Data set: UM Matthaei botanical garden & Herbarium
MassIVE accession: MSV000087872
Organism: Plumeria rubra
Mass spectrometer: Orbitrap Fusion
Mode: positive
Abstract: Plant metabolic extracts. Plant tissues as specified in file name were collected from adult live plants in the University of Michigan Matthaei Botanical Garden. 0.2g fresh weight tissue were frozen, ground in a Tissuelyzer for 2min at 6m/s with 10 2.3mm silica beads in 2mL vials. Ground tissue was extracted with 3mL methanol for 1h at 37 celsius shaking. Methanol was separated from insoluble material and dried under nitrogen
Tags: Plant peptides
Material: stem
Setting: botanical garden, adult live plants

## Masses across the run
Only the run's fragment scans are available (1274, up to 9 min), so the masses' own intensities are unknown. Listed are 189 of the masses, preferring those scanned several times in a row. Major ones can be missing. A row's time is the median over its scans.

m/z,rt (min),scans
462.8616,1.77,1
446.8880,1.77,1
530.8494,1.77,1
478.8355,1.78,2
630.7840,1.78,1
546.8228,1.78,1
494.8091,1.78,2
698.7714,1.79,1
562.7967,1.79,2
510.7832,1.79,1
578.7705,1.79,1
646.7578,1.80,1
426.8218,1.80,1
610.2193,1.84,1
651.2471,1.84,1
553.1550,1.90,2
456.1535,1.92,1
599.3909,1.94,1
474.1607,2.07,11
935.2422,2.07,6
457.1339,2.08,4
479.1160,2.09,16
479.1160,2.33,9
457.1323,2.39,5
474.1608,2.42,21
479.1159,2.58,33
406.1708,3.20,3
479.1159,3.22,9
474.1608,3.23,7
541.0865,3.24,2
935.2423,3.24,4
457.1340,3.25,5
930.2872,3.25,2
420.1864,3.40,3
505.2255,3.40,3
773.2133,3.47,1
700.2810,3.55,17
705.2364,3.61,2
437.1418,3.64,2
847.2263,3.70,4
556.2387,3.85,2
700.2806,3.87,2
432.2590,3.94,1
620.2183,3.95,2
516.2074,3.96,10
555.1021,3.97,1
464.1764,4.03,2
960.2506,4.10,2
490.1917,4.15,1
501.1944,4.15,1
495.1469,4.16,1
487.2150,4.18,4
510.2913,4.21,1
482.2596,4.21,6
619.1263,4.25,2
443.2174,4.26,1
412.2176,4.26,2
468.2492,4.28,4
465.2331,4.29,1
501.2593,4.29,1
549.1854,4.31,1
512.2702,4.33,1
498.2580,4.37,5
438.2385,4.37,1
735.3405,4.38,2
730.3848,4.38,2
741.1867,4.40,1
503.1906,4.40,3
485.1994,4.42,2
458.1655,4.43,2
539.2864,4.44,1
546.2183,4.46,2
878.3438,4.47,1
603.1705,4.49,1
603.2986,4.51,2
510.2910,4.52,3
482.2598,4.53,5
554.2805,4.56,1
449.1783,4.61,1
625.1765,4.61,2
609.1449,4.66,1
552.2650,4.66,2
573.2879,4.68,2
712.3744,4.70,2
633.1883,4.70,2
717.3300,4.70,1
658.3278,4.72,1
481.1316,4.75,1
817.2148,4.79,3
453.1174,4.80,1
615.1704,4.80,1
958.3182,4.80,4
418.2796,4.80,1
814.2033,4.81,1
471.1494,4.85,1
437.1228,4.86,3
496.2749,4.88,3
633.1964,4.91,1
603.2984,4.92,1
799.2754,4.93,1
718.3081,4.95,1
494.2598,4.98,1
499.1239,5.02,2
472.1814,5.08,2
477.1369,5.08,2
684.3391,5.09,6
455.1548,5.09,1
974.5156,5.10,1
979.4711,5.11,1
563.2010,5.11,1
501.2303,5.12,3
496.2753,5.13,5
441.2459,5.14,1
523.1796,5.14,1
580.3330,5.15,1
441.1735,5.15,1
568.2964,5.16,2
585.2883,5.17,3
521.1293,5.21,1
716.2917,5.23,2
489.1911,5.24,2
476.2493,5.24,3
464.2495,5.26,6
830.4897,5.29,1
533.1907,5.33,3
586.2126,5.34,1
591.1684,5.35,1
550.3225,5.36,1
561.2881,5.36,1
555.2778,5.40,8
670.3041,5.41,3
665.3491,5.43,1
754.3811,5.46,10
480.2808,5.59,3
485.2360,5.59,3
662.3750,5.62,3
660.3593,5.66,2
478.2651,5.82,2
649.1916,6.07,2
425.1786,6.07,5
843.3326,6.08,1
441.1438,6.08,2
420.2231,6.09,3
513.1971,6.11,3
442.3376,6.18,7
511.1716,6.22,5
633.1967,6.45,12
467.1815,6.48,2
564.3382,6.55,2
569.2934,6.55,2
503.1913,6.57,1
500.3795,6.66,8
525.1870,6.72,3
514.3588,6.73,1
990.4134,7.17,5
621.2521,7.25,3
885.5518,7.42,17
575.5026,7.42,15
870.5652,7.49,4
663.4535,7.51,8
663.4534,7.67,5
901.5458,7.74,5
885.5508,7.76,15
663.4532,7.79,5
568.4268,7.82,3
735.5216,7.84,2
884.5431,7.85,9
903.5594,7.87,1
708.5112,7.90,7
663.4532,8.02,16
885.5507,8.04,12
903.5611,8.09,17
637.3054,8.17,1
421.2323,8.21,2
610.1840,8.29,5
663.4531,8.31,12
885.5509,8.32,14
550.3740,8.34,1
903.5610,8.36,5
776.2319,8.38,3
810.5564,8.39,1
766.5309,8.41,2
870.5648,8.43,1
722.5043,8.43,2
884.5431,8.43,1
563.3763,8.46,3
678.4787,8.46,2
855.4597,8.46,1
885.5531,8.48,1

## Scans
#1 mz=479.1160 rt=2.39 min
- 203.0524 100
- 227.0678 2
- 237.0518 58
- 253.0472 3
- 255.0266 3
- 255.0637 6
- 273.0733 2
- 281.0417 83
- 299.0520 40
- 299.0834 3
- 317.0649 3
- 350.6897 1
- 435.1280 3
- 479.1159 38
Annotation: Likely 15-Demethylplumieride, CC(O)C1=CC2(C=CC3C(C(=O)O)=COC(OC4OC(CO)C(O)C(O)C4O)C32)OC1=O or a close isomer (C20H24O12, [M+Na]+).
Peaks:
- m/z 203.0524 C6H12NaO6+
- m/z 237.0518 C13H10NaO3+
- m/z 255.0637 C13H12NaO4+
- m/z 281.0417 C14H10NaO5+
- m/z 299.0520 C14H12NaO6+
- m/z 479.1159 C20H24NaO12+ (precursor)

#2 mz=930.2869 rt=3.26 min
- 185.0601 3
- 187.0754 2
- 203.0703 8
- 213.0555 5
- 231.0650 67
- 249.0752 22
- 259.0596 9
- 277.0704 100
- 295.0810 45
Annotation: Tentatively 15-Demethylplumieride, CC(O)C1=CC2(C=CC3C(C(=O)O)=COC(OC4OC(CO)C(O)C(O)C4O)C32)OC1=O or a related isomer (C20H24O12, [2M+NH4]+). Another ion of the same compound would help confirm this.
Peaks:
- m/z 203.0703 C12H11O3+
- m/z 213.0555 C13H9O3+
- m/z 231.0650 C13H11O4+
- m/z 249.0752 C13H13O5+
- m/z 259.0596 C14H11O5+
- m/z 277.0704 C14H13O6+
- m/z 295.0810 C14H15O7+

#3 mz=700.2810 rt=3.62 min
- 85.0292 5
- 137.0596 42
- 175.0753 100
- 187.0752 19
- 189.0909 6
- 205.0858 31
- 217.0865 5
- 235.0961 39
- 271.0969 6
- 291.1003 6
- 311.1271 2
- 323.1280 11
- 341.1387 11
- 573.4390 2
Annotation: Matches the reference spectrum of Pinoresinol diglucoside. Formula C32H42O16, ion [M+NH4]+, structure COc1cc(C2OCC3C(c4ccc(OC5OC(CO)C(O)C(O)C5O)c(OC)c4)OCC23)ccc1OC1OC(CO)C(O)C(O)C1O. No standard was run, so an isomer is possible. Compound class: Lignans, neolignans and related compounds / Lignan glycosides.
Peaks:
- m/z 85.0292 C4H5O2+
- m/z 137.0596 C8H9O2+
- m/z 175.0753 C11H11O2+
- m/z 187.0752 C12H11O2+
- m/z 189.0909 C12H13O2+
- m/z 205.0858 C12H13O3+
- m/z 217.0865 C13H13O3+
- m/z 235.0961 C13H15O4+
- m/z 271.0969 C16H15O4+
- m/z 311.1271 C19H19O4+
- m/z 323.1280 C20H19O4+
- m/z 341.1387 C20H21O5+

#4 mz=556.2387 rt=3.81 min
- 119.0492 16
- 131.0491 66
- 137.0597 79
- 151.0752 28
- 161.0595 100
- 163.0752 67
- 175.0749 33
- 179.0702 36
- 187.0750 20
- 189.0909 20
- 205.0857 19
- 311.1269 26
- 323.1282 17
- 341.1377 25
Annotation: Tentatively COc1cc(C(OC2OC(CO)C(O)C(O)C2O)C(CO)Oc2ccc(C=CCO)cc2OC)ccc1O or a related isomer (C26H34O12, [M+NH4]+).
Peaks:
- m/z 119.0492 C8H7O+
- m/z 131.0491 C9H7O+
- m/z 137.0597 C8H9O2+
- m/z 151.0752 C9H11O2+
- m/z 161.0595 C10H9O2+
- m/z 163.0752 C10H11O2+
- m/z 175.0749 C11H11O2+
- m/z 179.0702 C10H11O3+
- m/z 187.0750 C12H11O2+
- m/z 189.0909 C12H13O2+
- m/z 205.0857 C12H13O3+

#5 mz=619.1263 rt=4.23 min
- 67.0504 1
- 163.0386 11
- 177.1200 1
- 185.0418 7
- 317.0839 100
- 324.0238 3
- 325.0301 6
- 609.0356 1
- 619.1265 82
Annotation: Tentatively Quercetin 3-sambubioside, O=c1c(OC2OC(CO)C(O)C(O)C2OC2OCC(O)C(O)C2O)c(-c2ccc(O)c(O)c2)oc2cc(O)cc(O)c12 or a related isomer (C26H28O16, [M+Na]+). Class: Flavonoids.
Structure candidates for C26H28O16 [M+Na]+, most likely first:
- Quercetin 3-sambubioside, O=c1c(OC2OC(CO)C(O)C(O)C2OC2OCC(O)C(O)C2O)c(-c2ccc(O)c(O)c2)oc2cc(O)cc(O)c12 29%
- Quercetin-3-O-vicianoside, O=c1c(OC2OC(COC3OCC(O)C(O)C3O)C(O)C(O)C2O)c(-c2ccc(O)c(O)c2)oc2cc(O)cc(O)c12 5%
- not listed 66%
Peaks:
- m/z 163.0386 C9H7O3+
- m/z 185.0418 C6H10NaO5+
- m/z 317.0839 C11H18NaO9+
- m/z 619.1265 C26H28NaO16+ (precursor)

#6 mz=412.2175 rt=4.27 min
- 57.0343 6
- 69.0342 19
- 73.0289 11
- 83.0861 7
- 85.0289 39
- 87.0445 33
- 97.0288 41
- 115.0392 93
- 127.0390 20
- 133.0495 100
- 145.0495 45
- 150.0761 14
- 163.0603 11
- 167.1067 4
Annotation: Tentatively CC(C)=CCCOC1OC(COC2OCC(O)(CO)C2O)C(O)C(O)C1O or a related isomer (C17H30O10, [M+NH4]+). Class: Fatty Acyls.
Peaks:
- m/z 57.0343 C3H5O+
- m/z 69.0342 C4H5O+
- m/z 73.0289 C3H5O2+
- m/z 83.0861 C6H11+
- m/z 85.0289 C4H5O2+
- m/z 87.0445 C4H7O2+
- m/z 97.0288 C5H5O2+
- m/z 115.0392 C5H7O3+
- m/z 127.0390 C6H7O3+
- m/z 133.0495 C5H9O4+
- m/z 145.0495 C6H9O4+
- m/z 150.0761 C5H12NO4+
- m/z 163.0603 C6H11O5+
- m/z 167.1067 C10H15O2+

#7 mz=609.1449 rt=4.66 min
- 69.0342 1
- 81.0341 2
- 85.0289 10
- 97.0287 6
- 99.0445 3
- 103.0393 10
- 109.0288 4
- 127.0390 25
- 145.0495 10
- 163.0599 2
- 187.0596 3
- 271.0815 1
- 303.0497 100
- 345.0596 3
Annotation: Tentatively CC(O)(CC(=O)O)CC(=O)OCC1OC(Oc2c(-c3ccc(O)c(O)c3)oc3cc(O)cc(O)c3c2=O)C(O)C(O)C1O or a related isomer (C27H28O16, [M+H]+).
Structure candidates for C27H28O16 [M+H]+, most likely first:
- CC(O)(CC(=O)O)CC(=O)OCC1OC(Oc2c(-c3ccc(O)c(O)c3)oc3cc(O)cc(O)c3c2=O)C(O)C(O)C1O 34%
- not listed 66%
Peaks:
- m/z 85.0289 C4H5O2+
- m/z 97.0287 C5H5O2+
- m/z 103.0393 C4H7O3+
- m/z 127.0390 C6H7O3+
- m/z 145.0495 C6H9O4+
- m/z 303.0497 C15H11O7+

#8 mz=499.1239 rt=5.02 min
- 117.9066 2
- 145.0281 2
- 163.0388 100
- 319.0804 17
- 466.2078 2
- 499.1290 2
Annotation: [M+H-H2O]+ of C25H24O12: Isochlorogenic acid A, O=C(C=Cc1ccc(O)c(O)c1)OC1CC(O)(C(=O)O)CC(OC(=O)C=Cc2ccc(O)c(O)c2)C1O, or an isomer much like it.
Structure candidates, most likely first:
- Isochlorogenic acid A, O=C(C=Cc1ccc(O)c(O)c1)OC1CC(O)(C(=O)O)CC(OC(=O)C=Cc2ccc(O)c(O)c2)C1O as [M+H-H2O]+ 40%
- 3,4-di-O-caffeoylquinic acid, O=C(C=Cc1ccc(O)c(O)c1)OC1CC(O)(C(=O)O)CC(O)C1OC(=O)C=Cc1ccc(O)c(O)c1 as [M+H-H2O]+ 6%
- Cynarin, O=C(C=Cc1ccc(O)c(O)c1)OC1CC(OC(=O)C=Cc2ccc(O)c(O)c2)(C(=O)O)CC(O)C1O as [M+H-H2O]+ 6%
- 3,4-Dicaffeoyl-1,5-quinolactone, O=C(C=Cc1ccc(O)c(O)c1)OC1CC2(O)CC(OC2=O)C1OC(=O)C=Cc1ccc(O)c(O)c1 as [M+H]+ 5%
- not listed 43%
Peaks:
- m/z 163.0388 C9H7O3+
- m/z 319.0804 C16H15O7+
- m/z 499.1290 C25H23O11+ (precursor)

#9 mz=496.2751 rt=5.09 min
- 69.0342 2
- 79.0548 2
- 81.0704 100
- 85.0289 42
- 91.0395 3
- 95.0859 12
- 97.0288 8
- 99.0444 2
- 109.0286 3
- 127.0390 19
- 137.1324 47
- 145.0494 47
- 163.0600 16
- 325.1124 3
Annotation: Tentatively Jasminoside N, CC(C)=CCCC(C)=CCOC1OC(COC2OC(CO)C(O)C(O)C2O)C(O)C(O)C1O or a related isomer (C22H38O11, [M+NH4]+). Class: Prenol lipids.
Structure candidates for C22H38O11 [M+NH4]+, most likely first:
- Jasminoside N, CC(C)=CCCC(C)=CCOC1OC(COC2OC(CO)C(O)C(O)C2O)C(O)C(O)C1O 12%
- C=CC(C)(CCC=C(C)C)OC1OC(CO)C(OC2OC(CO)C(O)C(O)C2O)C(O)C1O 9%
- CC(C)=CCCC(C)=CCOC1OC(CO)C(OC2OC(CO)C(O)C(O)C2O)C(O)C1O 6%
- C=CC(C)(CCC=C(C)C)OC1OC(COC2OC(CO)C(O)C(O)C2O)C(O)C(O)C1O (in silico) 3%
- not listed 70%
Peaks:
- m/z 81.0704 C6H9+
- m/z 85.0289 C4H5O2+
- m/z 95.0859 C7H11+
- m/z 97.0288 C5H5O2+
- m/z 127.0390 C6H7O3+
- m/z 137.1324 C10H17+
- m/z 145.0494 C6H9O4+
- m/z 163.0600 C6H11O5+

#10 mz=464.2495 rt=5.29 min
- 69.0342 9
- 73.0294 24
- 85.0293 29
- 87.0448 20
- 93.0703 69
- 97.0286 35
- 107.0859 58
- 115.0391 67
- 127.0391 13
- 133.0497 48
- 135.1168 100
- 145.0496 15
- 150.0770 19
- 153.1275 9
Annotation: C21H34O10, [M+NH4]+: C1(O)(CO)COC(OCC2OC(OCC3=CCC4CC3C4(C)C)C(O)C(O)C2O)C1O or an isomer (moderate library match).
Peaks:
- m/z 69.0342 C4H5O+
- m/z 85.0293 C4H5O2+
- m/z 87.0448 C4H7O2+
- m/z 93.0703 C7H9+
- m/z 97.0286 C5H5O2+
- m/z 107.0859 C8H11+
- m/z 115.0391 C5H7O3+
- m/z 127.0391 C6H7O3+
- m/z 133.0497 C5H9O4+
- m/z 135.1168 C10H15+
- m/z 145.0496 C6H9O4+
- m/z 150.0770 C5H12NO4+
- m/z 153.1275 C10H17O+

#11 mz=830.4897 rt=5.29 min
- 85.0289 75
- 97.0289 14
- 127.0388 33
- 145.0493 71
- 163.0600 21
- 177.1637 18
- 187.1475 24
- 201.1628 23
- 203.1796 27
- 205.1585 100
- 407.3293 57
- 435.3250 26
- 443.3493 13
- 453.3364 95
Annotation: Tentatively CC1(C)CCC2(C(=O)OC3OC(CO)C(O)C(O)C3OC3OC(CO)C(O)C(O)C3O)CCC3(C)C(=CCC4C5(C)CC(O)C(O)C(C)(C)C5CCC43C)C2C1O or a related isomer (C42H68O15, [M+NH4]+). Class: Prenol lipids.
Structure candidates for C42H68O15 [M+NH4]+, most likely first:
- CC1(C)CCC2(C(=O)OC3OC(CO)C(O)C(O)C3OC3OC(CO)C(O)C(O)C3O)CCC3(C)C(=CCC4C5(C)CC(O)C(O)C(C)(C)C5CCC43C)C2C1O 33%
- CC1(C)CCC2(C(=O)OC3OC(COC4OC(CO)C(O)C(O)C4O)C(O)C(O)C3O)CCC3(C)C(=CCC4C5(C)CC(O)C(O)C(C)(C)C5CCC43C)C2C1O 3%
- not listed 64%
Peaks:
- m/z 85.0289 C4H5O2+
- m/z 97.0289 C5H5O2+
- m/z 127.0388 C6H7O3+
- m/z 145.0493 C6H9O4+
- m/z 163.0600 C6H11O5+
- m/z 177.1637 C13H21+
- m/z 187.1475 C14H19+
- m/z 203.1796 C15H23+
- m/z 205.1585 C14H21O+
- m/z 435.3250 C30H43O2+
- m/z 453.3364 C30H45O3+

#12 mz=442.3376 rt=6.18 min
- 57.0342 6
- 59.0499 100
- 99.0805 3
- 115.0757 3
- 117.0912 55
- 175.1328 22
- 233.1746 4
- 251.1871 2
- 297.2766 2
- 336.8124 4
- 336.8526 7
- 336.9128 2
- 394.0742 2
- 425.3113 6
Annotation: Likely PPG (7), CC(O)COC(C)COC(C)COC(C)COC(C)COC(C)COC(C)CO (C21H44O8, [M+NH4]+). Class: Organooxygen compounds.
Structure candidates for C21H44O8 [M+NH4]+, most likely first:
- PPG (7), CC(O)COC(C)COC(C)COC(C)COC(C)COC(C)COC(C)CO 86%
- CC(O)COCC(C)OCC(C)OCC(C)OCC(C)OCC(C)OCC(C)O 3%
- not listed 11%
Peaks:
- m/z 57.0342 C3H5O+
- m/z 59.0499 C3H7O+
- m/z 117.0912 C6H13O2+
- m/z 175.1328 C9H19O3+
- m/z 233.1746 C12H25O4+
- m/z 425.3113 C21H45O8+

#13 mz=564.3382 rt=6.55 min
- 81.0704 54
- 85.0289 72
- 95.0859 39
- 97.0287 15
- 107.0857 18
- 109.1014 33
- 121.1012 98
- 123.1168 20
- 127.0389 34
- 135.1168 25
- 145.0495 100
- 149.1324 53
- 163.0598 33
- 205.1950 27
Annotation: Tentatively CC(C)=CCCC(C)=CCCC(C)=CCOC1OC(CO)C(OC2OC(CO)C(O)C(O)C2O)C(O)C1O or a related isomer (C27H46O11, [M+NH4]+).
Structure candidates for C27H46O11 [M+NH4]+, most likely first:
- CC(C)=CCCC(C)=CCCC(C)=CCOC1OC(CO)C(OC2OC(CO)C(O)C(O)C2O)C(O)C1O 16%
- CC(C)=CCCC(C)=CCCC(C)=CCOC1OC(COC2OC(CO)C(O)C(O)C2O)C(O)C(O)C1O (in silico) 4%
- not listed 80%
Peaks:
- m/z 81.0704 C6H9+
- m/z 85.0289 C4H5O2+
- m/z 95.0859 C7H11+
- m/z 97.0287 C5H5O2+
- m/z 107.0857 C8H11+
- m/z 109.1014 C8H13+
- m/z 121.1012 C9H13+
- m/z 123.1168 C9H15+
- m/z 127.0389 C6H7O3+
- m/z 135.1168 C10H15+
- m/z 145.0495 C6H9O4+
- m/z 149.1324 C11H17+
- m/z 163.0598 C6H11O5+
- m/z 205.1950 C15H25+

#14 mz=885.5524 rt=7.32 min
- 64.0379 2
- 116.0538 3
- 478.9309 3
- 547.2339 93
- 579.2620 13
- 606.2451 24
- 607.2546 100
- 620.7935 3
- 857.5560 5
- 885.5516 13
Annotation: Tentatively Pheophytin-b, C=Cc1c(C)c2cc3nc(c4c5[nH]c(cc6nc(cc1[nH]2)C(C=O)=C6CC)c(C)c5C(=O)C4C(=O)OC)C(CCC(=O)OCC=C(C)CCCC(C)CCCC(C)CCCC(C)C)C3C or a related isomer (C55H72N4O6, [M+H]+). Class: Tetrapyrroles and derivatives.
Peaks:
- m/z 547.2339 C33H31N4O4+
- m/z 607.2546 C35H35N4O6+
- m/z 857.5560 C54H73N4O5+
- m/z 885.5516 C55H73N4O6+ (precursor)

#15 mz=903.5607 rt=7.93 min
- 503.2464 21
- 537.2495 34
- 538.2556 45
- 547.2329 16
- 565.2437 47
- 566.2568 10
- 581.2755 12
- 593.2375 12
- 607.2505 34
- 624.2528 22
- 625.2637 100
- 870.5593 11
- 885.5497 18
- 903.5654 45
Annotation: Tentatively C=Cc1c(C)c2cc3nc(c4c5nc(cc6[nH]c(cc1[nH]2)c(C)c6CC)C(C)=C5C(=O)OC4(O)C(=O)OC)C(CCC(=O)OCC=C(C)CCCC(C)CCCC(C)CCCC(C)C)C3C or a related isomer (C55H74N4O7, [M+H]+). Class: Tetrapyrroles and derivatives.
Peaks:
- m/z 503.2464 C34H33NO3+•
- m/z 537.2495 C32H33N4O4+
- m/z 538.2556 C29H36N3O7+
- m/z 547.2329 C33H31N4O4+
- m/z 565.2437 C33H33N4O5+
- m/z 581.2755 C34H37N4O5+
- m/z 593.2375 C34H33N4O6+
- m/z 625.2637 C35H37N4O7+
- m/z 885.5497 C55H73N4O6+
- m/z 903.5654 C55H75N4O7+ (precursor)

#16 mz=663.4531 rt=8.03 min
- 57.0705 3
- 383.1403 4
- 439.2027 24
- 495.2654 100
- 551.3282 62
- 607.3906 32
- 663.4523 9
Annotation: Tris(2,4-di-tert-butylphenyl)phosphate, C42H63O4P, [M+H]+, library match (level 2). SMILES CC(C)(C)c1ccc(OP(=O)(Oc2ccc(C(C)(C)C)cc2C(C)(C)C)Oc2ccc(C(C)(C)C)cc2C(C)(C)C)c(C(C)(C)C)c1. (Organic acids and derivatives / Organic phosphoric acids and derivatives).
Peaks:
- m/z 383.1403 C22H24O4P+
- m/z 439.2027 C26H32O4P+
- m/z 495.2654 C30H40O4P+
- m/z 551.3282 C34H48O4P+
- m/z 607.3906 C38H56O4P+
- m/z 663.4523 C42H64O4P+ (precursor)

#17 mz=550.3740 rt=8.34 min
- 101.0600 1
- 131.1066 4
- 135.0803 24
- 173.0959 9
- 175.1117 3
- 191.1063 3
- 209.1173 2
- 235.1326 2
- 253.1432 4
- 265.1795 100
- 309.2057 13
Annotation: [M+NH4]+ of C31H48O7; best candidate, uncertain: CCCCOCCOCC(O)COc1ccc(C(C)(C)c2ccc(OCC(O)COCCCC)cc2)cc1.
Structure candidates for C31H48O7 [M+NH4]+, most likely first:
- CCCCOCCOCC(O)COc1ccc(C(C)(C)c2ccc(OCC(O)COCCCC)cc2)cc1 65%
- CC(C)COCCOCC(O)COc1ccc(C(C)(C)c2ccc(OCC(O)COCC(C)C)cc2)cc1 (in silico) 3%
- not listed 32%
Peaks:
- m/z 131.1066 C7H15O2+
- m/z 135.0803 C9H11O+
- m/z 173.0959 C12H13O+
- m/z 265.1795 C16H25O3+
- m/z 309.2057 C18H29O4+

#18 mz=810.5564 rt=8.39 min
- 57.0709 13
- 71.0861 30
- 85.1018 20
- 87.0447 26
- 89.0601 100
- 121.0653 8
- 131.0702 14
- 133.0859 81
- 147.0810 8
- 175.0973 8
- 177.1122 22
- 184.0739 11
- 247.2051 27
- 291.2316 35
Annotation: Tentatively CCCCCCCCCc1ccc(OCCOCCOCCOCCOCCOCCOCCOCCOCCOCCOCCOCCOCCO)cc1 or a related isomer (C41H76O14, [M+NH4]+).
Structure candidates for C41H76O14 [M+NH4]+, most likely first:
- CCCCCCCCCc1ccc(OCCOCCOCCOCCOCCOCCOCCOCCOCCOCCOCCOCCOCCO)cc1 23%
- CCCCCCC(C)(C)c1ccc(OCCOCCOCCOCCOCCOCCOCCOCCOCCOCCOCCOCCOCCO)cc1 5%
- CCC(C)CCC(CC)c1ccc(OCCOCCOCCOCCOCCOCCOCCOCCOCCOCCOCCOCCOCCO)cc1 5%
- CCCCCC(C)(CC)c1ccc(OCCOCCOCCOCCOCCOCCOCCOCCOCCOCCOCCOCCOCCO)cc1 3%
- not listed 64%
Peaks:
- m/z 71.0861 C5H11+
- m/z 85.1018 C6H13+
- m/z 87.0447 C4H7O2+
- m/z 89.0601 C4H9O2+
- m/z 121.0653 C8H9O+
- m/z 131.0702 C6H11O3+
- m/z 133.0859 C6H13O3+
- m/z 147.0810 C10H11O+
- m/z 175.0973 C8H15O4+
- m/z 177.1122 C8H17O4+
- m/z 247.2051 C17H27O+
- m/z 291.2316 C19H31O2+

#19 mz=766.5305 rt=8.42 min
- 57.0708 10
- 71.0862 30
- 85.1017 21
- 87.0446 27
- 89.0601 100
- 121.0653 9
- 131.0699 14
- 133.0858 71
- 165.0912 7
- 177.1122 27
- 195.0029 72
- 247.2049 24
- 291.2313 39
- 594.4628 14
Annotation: Tentatively CCCCCCCCCc1ccc(OCCOCCOCCOCCOCCOCCOCCOCCOCCOCCOCCOCCO)cc1 or a related isomer (C39H72O13, [M+NH4]+). Class: Phenol ethers.
Structure candidates for C39H72O13 [M+NH4]+, most likely first:
- CCCCCCCCCc1ccc(OCCOCCOCCOCCOCCOCCOCCOCCOCCOCCOCCOCCO)cc1 34%
- CCCCCCC(C)(C)c1ccc(OCCOCCOCCOCCOCCOCCOCCOCCOCCOCCOCCOCCO)cc1 10%
- CCC(C)CCC(CC)c1ccc(OCCOCCOCCOCCOCCOCCOCCOCCOCCOCCOCCOCCO)cc1 6%
- CCCCC(CCCC)c1ccc(OCCOCCOCCOCCOCCOCCOCCOCCOCCOCCOCCOCCO)cc1 3%
- not listed 47%
Peaks:
- m/z 57.0708 C4H9+
- m/z 71.0862 C5H11+
- m/z 85.1017 C6H13+
- m/z 87.0446 C4H7O2+
- m/z 89.0601 C4H9O2+
- m/z 121.0653 C8H9O+
- m/z 131.0699 C6H11O3+
- m/z 133.0858 C6H13O3+
- m/z 165.0912 C10H13O2+
- m/z 177.1122 C8H17O4+
- m/z 247.2049 C17H27O+
- m/z 291.2313 C19H31O2+

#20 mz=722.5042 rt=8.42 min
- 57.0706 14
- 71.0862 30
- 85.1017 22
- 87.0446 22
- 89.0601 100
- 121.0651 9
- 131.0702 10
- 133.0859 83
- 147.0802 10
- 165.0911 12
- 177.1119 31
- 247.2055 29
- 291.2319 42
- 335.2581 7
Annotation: Tentatively CCCCCCCCCc1ccc(OCCOCCOCCOCCOCCOCCOCCOCCOCCOCCOCCO)cc1 or a related isomer (C37H68O12, [M+NH4]+).
Structure candidates for C37H68O12 [M+NH4]+, most likely first:
- CCCCCCCCCc1ccc(OCCOCCOCCOCCOCCOCCOCCOCCOCCOCCOCCO)cc1 37%
- CCCCCCC(C)(C)c1ccc(OCCOCCOCCOCCOCCOCCOCCOCCOCCOCCOCCO)cc1 11%
- CCC(C)CCC(CC)c1ccc(OCCOCCOCCOCCOCCOCCOCCOCCOCCOCCOCCO)cc1 6%
- not listed 46%
Peaks:
- m/z 57.0706 C4H9+
- m/z 71.0862 C5H11+
- m/z 85.1017 C6H13+
- m/z 87.0446 C4H7O2+
- m/z 89.0601 C4H9O2+
- m/z 121.0651 C8H9O+
- m/z 131.0702 C6H11O3+
- m/z 133.0859 C6H13O3+
- m/z 147.0802 C10H11O+
- m/z 165.0911 C10H13O2+
- m/z 177.1119 C8H17O4+
- m/z 247.2055 C17H27O+
- m/z 291.2319 C19H31O2+
- m/z 335.2581 C21H35O3+

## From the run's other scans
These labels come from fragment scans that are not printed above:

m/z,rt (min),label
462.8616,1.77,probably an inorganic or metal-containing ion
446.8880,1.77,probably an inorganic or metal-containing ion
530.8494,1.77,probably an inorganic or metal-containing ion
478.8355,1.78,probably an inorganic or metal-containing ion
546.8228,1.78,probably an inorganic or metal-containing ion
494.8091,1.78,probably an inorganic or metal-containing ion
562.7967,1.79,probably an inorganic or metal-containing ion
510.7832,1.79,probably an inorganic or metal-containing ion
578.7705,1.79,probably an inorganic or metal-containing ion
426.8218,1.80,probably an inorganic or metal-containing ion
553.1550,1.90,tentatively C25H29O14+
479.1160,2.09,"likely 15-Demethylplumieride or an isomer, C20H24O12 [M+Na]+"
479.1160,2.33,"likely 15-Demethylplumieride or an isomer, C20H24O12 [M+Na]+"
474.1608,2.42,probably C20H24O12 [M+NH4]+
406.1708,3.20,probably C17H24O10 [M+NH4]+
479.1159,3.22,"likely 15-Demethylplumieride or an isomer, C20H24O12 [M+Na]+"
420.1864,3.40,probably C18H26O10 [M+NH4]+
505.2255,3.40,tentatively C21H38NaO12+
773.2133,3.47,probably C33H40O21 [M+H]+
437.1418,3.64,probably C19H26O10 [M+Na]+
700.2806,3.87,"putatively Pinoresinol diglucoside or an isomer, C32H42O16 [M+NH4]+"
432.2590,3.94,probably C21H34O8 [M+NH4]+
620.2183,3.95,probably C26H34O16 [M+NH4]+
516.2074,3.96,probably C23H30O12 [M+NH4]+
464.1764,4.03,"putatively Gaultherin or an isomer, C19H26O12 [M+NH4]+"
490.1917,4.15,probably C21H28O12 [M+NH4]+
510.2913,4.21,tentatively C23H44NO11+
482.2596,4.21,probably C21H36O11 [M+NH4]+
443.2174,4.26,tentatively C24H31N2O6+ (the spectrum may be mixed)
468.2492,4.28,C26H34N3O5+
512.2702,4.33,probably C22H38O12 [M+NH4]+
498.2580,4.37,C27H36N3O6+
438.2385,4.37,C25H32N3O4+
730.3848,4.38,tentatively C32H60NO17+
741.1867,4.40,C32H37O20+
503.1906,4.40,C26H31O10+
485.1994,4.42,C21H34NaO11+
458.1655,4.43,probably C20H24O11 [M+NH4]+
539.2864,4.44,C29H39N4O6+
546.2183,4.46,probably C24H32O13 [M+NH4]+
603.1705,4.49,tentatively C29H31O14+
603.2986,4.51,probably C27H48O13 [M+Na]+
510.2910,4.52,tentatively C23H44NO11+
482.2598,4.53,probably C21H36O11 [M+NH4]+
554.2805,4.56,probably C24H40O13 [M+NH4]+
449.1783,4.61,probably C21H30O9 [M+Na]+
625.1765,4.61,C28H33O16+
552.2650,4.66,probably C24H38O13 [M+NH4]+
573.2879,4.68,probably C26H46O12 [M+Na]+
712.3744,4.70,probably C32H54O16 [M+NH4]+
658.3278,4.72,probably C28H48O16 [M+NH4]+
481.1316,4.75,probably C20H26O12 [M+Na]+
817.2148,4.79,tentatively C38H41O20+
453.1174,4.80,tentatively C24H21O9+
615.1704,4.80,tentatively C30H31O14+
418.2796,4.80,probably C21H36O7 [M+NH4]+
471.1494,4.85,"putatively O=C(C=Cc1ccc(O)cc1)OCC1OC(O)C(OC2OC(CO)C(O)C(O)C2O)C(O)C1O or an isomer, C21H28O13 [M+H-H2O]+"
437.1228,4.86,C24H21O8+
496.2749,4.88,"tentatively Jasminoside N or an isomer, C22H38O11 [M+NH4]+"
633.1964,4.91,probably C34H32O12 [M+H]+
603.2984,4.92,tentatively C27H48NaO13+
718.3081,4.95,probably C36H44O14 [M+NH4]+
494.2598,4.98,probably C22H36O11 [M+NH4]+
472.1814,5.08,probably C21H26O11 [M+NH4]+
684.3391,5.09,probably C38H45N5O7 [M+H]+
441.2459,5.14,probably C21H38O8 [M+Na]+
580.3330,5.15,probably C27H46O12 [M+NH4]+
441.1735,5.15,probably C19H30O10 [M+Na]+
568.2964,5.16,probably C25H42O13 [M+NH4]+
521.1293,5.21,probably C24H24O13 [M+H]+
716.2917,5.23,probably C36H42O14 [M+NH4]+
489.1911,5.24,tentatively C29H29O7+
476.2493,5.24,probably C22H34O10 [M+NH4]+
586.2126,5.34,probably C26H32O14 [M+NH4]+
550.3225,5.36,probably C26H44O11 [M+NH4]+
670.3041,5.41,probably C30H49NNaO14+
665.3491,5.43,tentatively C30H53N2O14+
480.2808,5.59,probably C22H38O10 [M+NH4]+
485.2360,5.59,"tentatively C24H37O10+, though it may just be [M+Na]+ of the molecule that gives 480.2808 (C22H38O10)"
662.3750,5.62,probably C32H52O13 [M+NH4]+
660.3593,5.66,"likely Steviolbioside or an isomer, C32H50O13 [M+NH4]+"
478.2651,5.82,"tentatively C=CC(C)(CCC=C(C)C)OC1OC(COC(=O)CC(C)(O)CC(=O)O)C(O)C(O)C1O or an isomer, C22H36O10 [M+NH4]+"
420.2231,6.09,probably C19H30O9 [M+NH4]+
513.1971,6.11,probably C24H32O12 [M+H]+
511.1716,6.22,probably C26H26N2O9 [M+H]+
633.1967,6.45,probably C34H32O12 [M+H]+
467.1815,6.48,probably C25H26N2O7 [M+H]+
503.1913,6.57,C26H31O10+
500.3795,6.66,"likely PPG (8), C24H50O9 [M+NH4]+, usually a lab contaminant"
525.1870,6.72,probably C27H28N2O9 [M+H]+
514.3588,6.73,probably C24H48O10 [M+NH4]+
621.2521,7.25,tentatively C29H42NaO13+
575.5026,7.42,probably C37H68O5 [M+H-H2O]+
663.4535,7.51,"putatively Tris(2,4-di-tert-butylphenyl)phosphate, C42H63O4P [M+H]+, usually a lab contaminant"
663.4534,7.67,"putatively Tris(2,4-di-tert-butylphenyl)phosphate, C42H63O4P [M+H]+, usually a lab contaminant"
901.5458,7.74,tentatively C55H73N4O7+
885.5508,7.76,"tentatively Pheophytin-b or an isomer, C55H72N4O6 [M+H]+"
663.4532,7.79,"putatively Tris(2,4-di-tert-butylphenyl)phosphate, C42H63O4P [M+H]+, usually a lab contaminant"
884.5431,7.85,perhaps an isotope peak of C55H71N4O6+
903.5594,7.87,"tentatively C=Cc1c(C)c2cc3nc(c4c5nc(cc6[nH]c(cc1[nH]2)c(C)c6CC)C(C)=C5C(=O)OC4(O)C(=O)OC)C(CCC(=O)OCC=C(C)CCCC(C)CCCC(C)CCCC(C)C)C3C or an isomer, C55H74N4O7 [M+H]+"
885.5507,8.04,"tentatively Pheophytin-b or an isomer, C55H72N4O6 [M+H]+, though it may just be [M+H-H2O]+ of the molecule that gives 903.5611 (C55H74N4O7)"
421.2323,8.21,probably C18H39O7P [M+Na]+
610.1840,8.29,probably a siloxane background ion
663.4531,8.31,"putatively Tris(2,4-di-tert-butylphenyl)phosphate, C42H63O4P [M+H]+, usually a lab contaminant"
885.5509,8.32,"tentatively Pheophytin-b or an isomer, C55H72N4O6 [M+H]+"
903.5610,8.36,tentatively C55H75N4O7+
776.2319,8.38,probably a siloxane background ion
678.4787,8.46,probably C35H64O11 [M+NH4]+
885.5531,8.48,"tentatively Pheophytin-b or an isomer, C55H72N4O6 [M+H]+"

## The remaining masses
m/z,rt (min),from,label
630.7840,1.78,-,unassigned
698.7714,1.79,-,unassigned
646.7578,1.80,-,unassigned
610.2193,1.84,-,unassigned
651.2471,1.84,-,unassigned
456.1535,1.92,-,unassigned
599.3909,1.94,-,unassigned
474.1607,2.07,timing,probably [M+NH4]+ of the molecule that gives 479.1160 (likely 15-Demethylplumieride or an isomer)
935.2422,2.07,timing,probably [2M+Na]+ of the molecule that gives 479.1160 (likely 15-Demethylplumieride or an isomer)
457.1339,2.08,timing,probably [M+H]+ of the molecule that gives 479.1160 (likely 15-Demethylplumieride or an isomer)
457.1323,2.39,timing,probably [M+H]+ of the molecule that gives 479.1160 (likely 15-Demethylplumieride or an isomer)
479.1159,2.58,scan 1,"likely 15-Demethylplumieride or an isomer, C20H24O12 [M+Na]+"
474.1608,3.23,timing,probably [M+NH4]+ of the molecule that gives 479.1159 (likely 15-Demethylplumieride or an isomer)
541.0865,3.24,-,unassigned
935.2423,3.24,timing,probably [2M+Na]+ of the molecule that gives 479.1159 (likely 15-Demethylplumieride or an isomer)
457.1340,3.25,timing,probably [M+H]+ of the molecule that gives 479.1159 (likely 15-Demethylplumieride or an isomer)
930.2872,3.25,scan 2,"tentatively 15-Demethylplumieride or an isomer, C20H24O12 [2M+NH4]+"
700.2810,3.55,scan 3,"putatively Pinoresinol diglucoside or an isomer, C32H42O16 [M+NH4]+"
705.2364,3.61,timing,probably [M+Na]+ of the molecule that gives 700.2810 (putatively Pinoresinol diglucoside or an isomer)
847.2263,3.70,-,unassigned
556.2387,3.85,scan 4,"tentatively COc1cc(C(OC2OC(CO)C(O)C(O)C2O)C(CO)Oc2ccc(C=CCO)cc2OC)ccc1O or an isomer, C26H34O12 [M+NH4]+"
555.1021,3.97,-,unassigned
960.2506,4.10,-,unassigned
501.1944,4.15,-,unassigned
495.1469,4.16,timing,probably [M+Na]+ of the molecule that gives 490.1917 (C21H28O12)
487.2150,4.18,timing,probably [M+Na]+ of the molecule that gives 482.2596 (C21H36O11)
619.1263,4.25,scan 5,"tentatively Quercetin 3-sambubioside or an isomer, C26H28O16 [M+Na]+"
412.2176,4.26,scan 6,"tentatively CC(C)=CCCOC1OC(COC2OCC(O)(CO)C2O)C(O)C(O)C1O or an isomer, C17H30O10 [M+NH4]+"
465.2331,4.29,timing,probably [M+H]+ of the molecule that gives 482.2596 (C21H36O11)
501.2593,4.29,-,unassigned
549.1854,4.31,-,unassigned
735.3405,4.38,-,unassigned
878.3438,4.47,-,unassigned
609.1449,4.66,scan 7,"tentatively CC(O)(CC(=O)O)CC(=O)OCC1OC(Oc2c(-c3ccc(O)c(O)c3)oc3cc(O)cc(O)c3c2=O)C(O)C(O)C1O or an isomer, C27H28O16 [M+H]+"
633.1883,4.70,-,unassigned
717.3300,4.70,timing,probably [M+Na]+ of the molecule that gives 712.3744 (C32H54O16)
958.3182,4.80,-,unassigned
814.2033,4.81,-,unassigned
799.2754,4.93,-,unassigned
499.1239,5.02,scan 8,"Isochlorogenic acid A or an isomer, C25H24O12 [M+H-H2O]+"
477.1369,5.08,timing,probably [M+Na]+ of the molecule that gives 472.1814 (C21H26O11)
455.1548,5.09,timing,probably [M+H]+ of the molecule that gives 472.1814 (C21H26O11)
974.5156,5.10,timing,probably [2M+NH4]+ of the molecule that gives 496.2753 (tentatively Jasminoside N or an isomer)
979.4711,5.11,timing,probably [2M+Na]+ of the molecule that gives 496.2753 (tentatively Jasminoside N or an isomer)
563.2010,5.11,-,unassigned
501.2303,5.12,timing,probably [M+Na]+ of the molecule that gives 496.2753 (tentatively Jasminoside N or an isomer)
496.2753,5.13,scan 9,"tentatively Jasminoside N or an isomer, C22H38O11 [M+NH4]+"
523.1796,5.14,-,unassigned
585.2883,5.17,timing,probably [M+Na]+ of the molecule that gives 580.3330 (C27H46O12)
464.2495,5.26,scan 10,"tentatively CC1(C)C2CC=C(COC3OC(COC4OCC(O)(CO)C4O)C(O)C(O)C3O)C1C2 or an isomer, C21H34O10 [M+NH4]+"
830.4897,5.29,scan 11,"tentatively CC1(C)CCC2(C(=O)OC3OC(CO)C(O)C(O)C3OC3OC(CO)C(O)C(O)C3O)CCC3(C)C(=CCC4C5(C)CC(O)C(O)C(C)(C)C5CCC43C)C2C1O or an isomer, C42H68O15 [M+NH4]+"
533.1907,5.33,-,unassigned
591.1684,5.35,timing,probably [M+Na]+ of the molecule that gives 586.2126 (C26H32O14)
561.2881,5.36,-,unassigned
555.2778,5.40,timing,probably [M+Na]+ of the molecule that gives 550.3225 (C26H44O11)
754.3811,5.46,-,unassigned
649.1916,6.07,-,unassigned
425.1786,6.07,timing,probably [M+Na]+ of the molecule that gives 420.2231 (C19H30O9)
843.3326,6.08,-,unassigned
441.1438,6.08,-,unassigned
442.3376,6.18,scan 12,"likely PPG (7), C21H44O8 [M+NH4]+, usually a lab contaminant"
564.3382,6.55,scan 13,"tentatively CC(C)=CCCC(C)=CCCC(C)=CCOC1OC(CO)C(OC2OC(CO)C(O)C(O)C2O)C(O)C1O or an isomer, C27H46O11 [M+NH4]+"
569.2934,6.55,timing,probably [M+Na]+ of the molecule that gives 564.3382 (C27H46O11)
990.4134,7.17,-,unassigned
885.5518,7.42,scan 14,"tentatively Pheophytin-b or an isomer, C55H72N4O6 [M+H]+"
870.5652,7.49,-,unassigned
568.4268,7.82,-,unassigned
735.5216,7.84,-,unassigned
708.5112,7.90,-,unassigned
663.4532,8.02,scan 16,"putatively Tris(2,4-di-tert-butylphenyl)phosphate, C42H63O4P [M+H]+, usually a lab contaminant"
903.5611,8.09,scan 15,"tentatively C=Cc1c(C)c2cc3nc(c4c5nc(cc6[nH]c(cc1[nH]2)c(C)c6CC)C(C)=C5C(=O)OC4(O)C(=O)OC)C(CCC(=O)OCC=C(C)CCCC(C)CCCC(C)CCCC(C)C)C3C or an isomer, C55H74N4O7 [M+H]+"
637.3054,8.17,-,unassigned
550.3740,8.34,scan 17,"tentatively CCCCOCCOCC(O)COc1ccc(C(C)(C)c2ccc(OCC(O)COCCCC)cc2)cc1, C31H48O7 [M+NH4]+, usually a lab contaminant"
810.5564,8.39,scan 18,"tentatively CCCCCCCCCc1ccc(OCCOCCOCCOCCOCCOCCOCCOCCOCCOCCOCCOCCOCCO)cc1 or an isomer, C41H76O14 [M+NH4]+, usually a lab contaminant"
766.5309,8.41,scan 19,"tentatively CCCCCCCCCc1ccc(OCCOCCOCCOCCOCCOCCOCCOCCOCCOCCOCCOCCO)cc1 or an isomer, C39H72O13 [M+NH4]+, usually a lab contaminant"
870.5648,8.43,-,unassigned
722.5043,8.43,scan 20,"tentatively CCCCCCCCCc1ccc(OCCOCCOCCOCCOCCOCCOCCOCCOCCOCCOCCO)cc1 or an isomer, C37H68O12 [M+NH4]+, usually a lab contaminant"
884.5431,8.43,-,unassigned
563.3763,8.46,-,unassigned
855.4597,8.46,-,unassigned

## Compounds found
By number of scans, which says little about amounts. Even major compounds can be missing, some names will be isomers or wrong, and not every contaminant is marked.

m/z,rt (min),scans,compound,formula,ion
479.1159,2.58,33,likely 15-Demethylplumieride or an isomer,C20H24O12,[M+Na]+
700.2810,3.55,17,putatively Pinoresinol diglucoside or an isomer,C32H42O16,[M+NH4]+
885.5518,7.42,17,tentatively Pheophytin-b or an isomer,C55H72N4O6,[M+H]+
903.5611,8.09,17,tentatively C=Cc1c(C)c2cc3nc(c4c5nc(cc6[nH]c(cc1[nH]2)c(C)c6CC)C(C)=C5C(=O)OC4(O)C(=O)OC)C(CCC(=O)OCC=C(C)CCCC(C)CCCC(C)CCCC(C)C)C3C or an isomer,C55H74N4O7,[M+H]+
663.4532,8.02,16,"putatively Tris(2,4-di-tert-butylphenyl)phosphate, usually a lab contaminant",C42H63O4P,[M+H]+
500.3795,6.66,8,"likely PPG (8), usually a lab contaminant",C24H50O9,[M+NH4]+
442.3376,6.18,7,"likely PPG (7), usually a lab contaminant",C21H44O8,[M+NH4]+
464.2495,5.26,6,tentatively CC1(C)C2CC=C(COC3OC(COC4OCC(O)(CO)C4O)C(O)C(O)C3O)C1C2 or an isomer,C21H34O10,[M+NH4]+
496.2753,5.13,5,tentatively Jasminoside N or an isomer,C22H38O11,[M+NH4]+
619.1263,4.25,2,tentatively Quercetin 3-sambubioside or an isomer,C26H28O16,[M+Na]+
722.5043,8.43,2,"tentatively CCCCCCCCCc1ccc(OCCOCCOCCOCCOCCOCCOCCOCCOCCOCCOCCO)cc1 or an isomer, usually a lab contaminant",C37H68O12,[M+NH4]+
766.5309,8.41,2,"tentatively CCCCCCCCCc1ccc(OCCOCCOCCOCCOCCOCCOCCOCCOCCOCCOCCOCCO)cc1 or an isomer, usually a lab contaminant",C39H72O13,[M+NH4]+
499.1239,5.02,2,Isochlorogenic acid A or an isomer,C25H24O12,[M+H-H2O]+
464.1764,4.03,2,putatively Gaultherin or an isomer,C19H26O12,[M+NH4]+
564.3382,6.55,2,tentatively CC(C)=CCCC(C)=CCCC(C)=CCOC1OC(CO)C(OC2OC(CO)C(O)C(O)C2O)C(O)C1O or an isomer,C27H46O11,[M+NH4]+
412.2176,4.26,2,tentatively CC(C)=CCCOC1OC(COC2OCC(O)(CO)C2O)C(O)C(O)C1O or an isomer,C17H30O10,[M+NH4]+
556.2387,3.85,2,tentatively COc1cc(C(OC2OC(CO)C(O)C(O)C2O)C(CO)Oc2ccc(C=CCO)cc2OC)ccc1O or an isomer,C26H34O12,[M+NH4]+
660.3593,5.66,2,likely Steviolbioside or an isomer,C32H50O13,[M+NH4]+
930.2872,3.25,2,tentatively 15-Demethylplumieride or an isomer,C20H24O12,[2M+NH4]+
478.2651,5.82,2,tentatively C=CC(C)(CCC=C(C)C)OC1OC(COC(=O)CC(C)(O)CC(=O)O)C(O)C(O)C1O or an isomer,C22H36O10,[M+NH4]+
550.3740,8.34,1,"tentatively CCCCOCCOCC(O)COc1ccc(C(C)(C)c2ccc(OCC(O)COCCCC)cc2)cc1, usually a lab contaminant",C31H48O7,[M+NH4]+
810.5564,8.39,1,"tentatively CCCCCCCCCc1ccc(OCCOCCOCCOCCOCCOCCOCCOCCOCCOCCOCCOCCOCCO)cc1 or an isomer, usually a lab contaminant",C41H76O14,[M+NH4]+
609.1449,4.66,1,tentatively CC(O)(CC(=O)O)CC(=O)OCC1OC(Oc2c(-c3ccc(O)c(O)c3)oc3cc(O)cc(O)c3c2=O)C(O)C(O)C1O or an isomer,C27H28O16,[M+H]+
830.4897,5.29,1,tentatively CC1(C)CCC2(C(=O)OC3OC(CO)C(O)C(O)C3OC3OC(CO)C(O)C(O)C3O)CCC3(C)C(=CCC4C5(C)CC(O)C(O)C(C)(C)C5CCC43C)C2C1O or an isomer,C42H68O15,[M+NH4]+
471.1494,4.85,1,putatively O=C(C=Cc1ccc(O)cc1)OCC1OC(O)C(OC2OC(CO)C(O)C(O)C2O)C(O)C1O or an isomer,C21H28O13,[M+H-H2O]+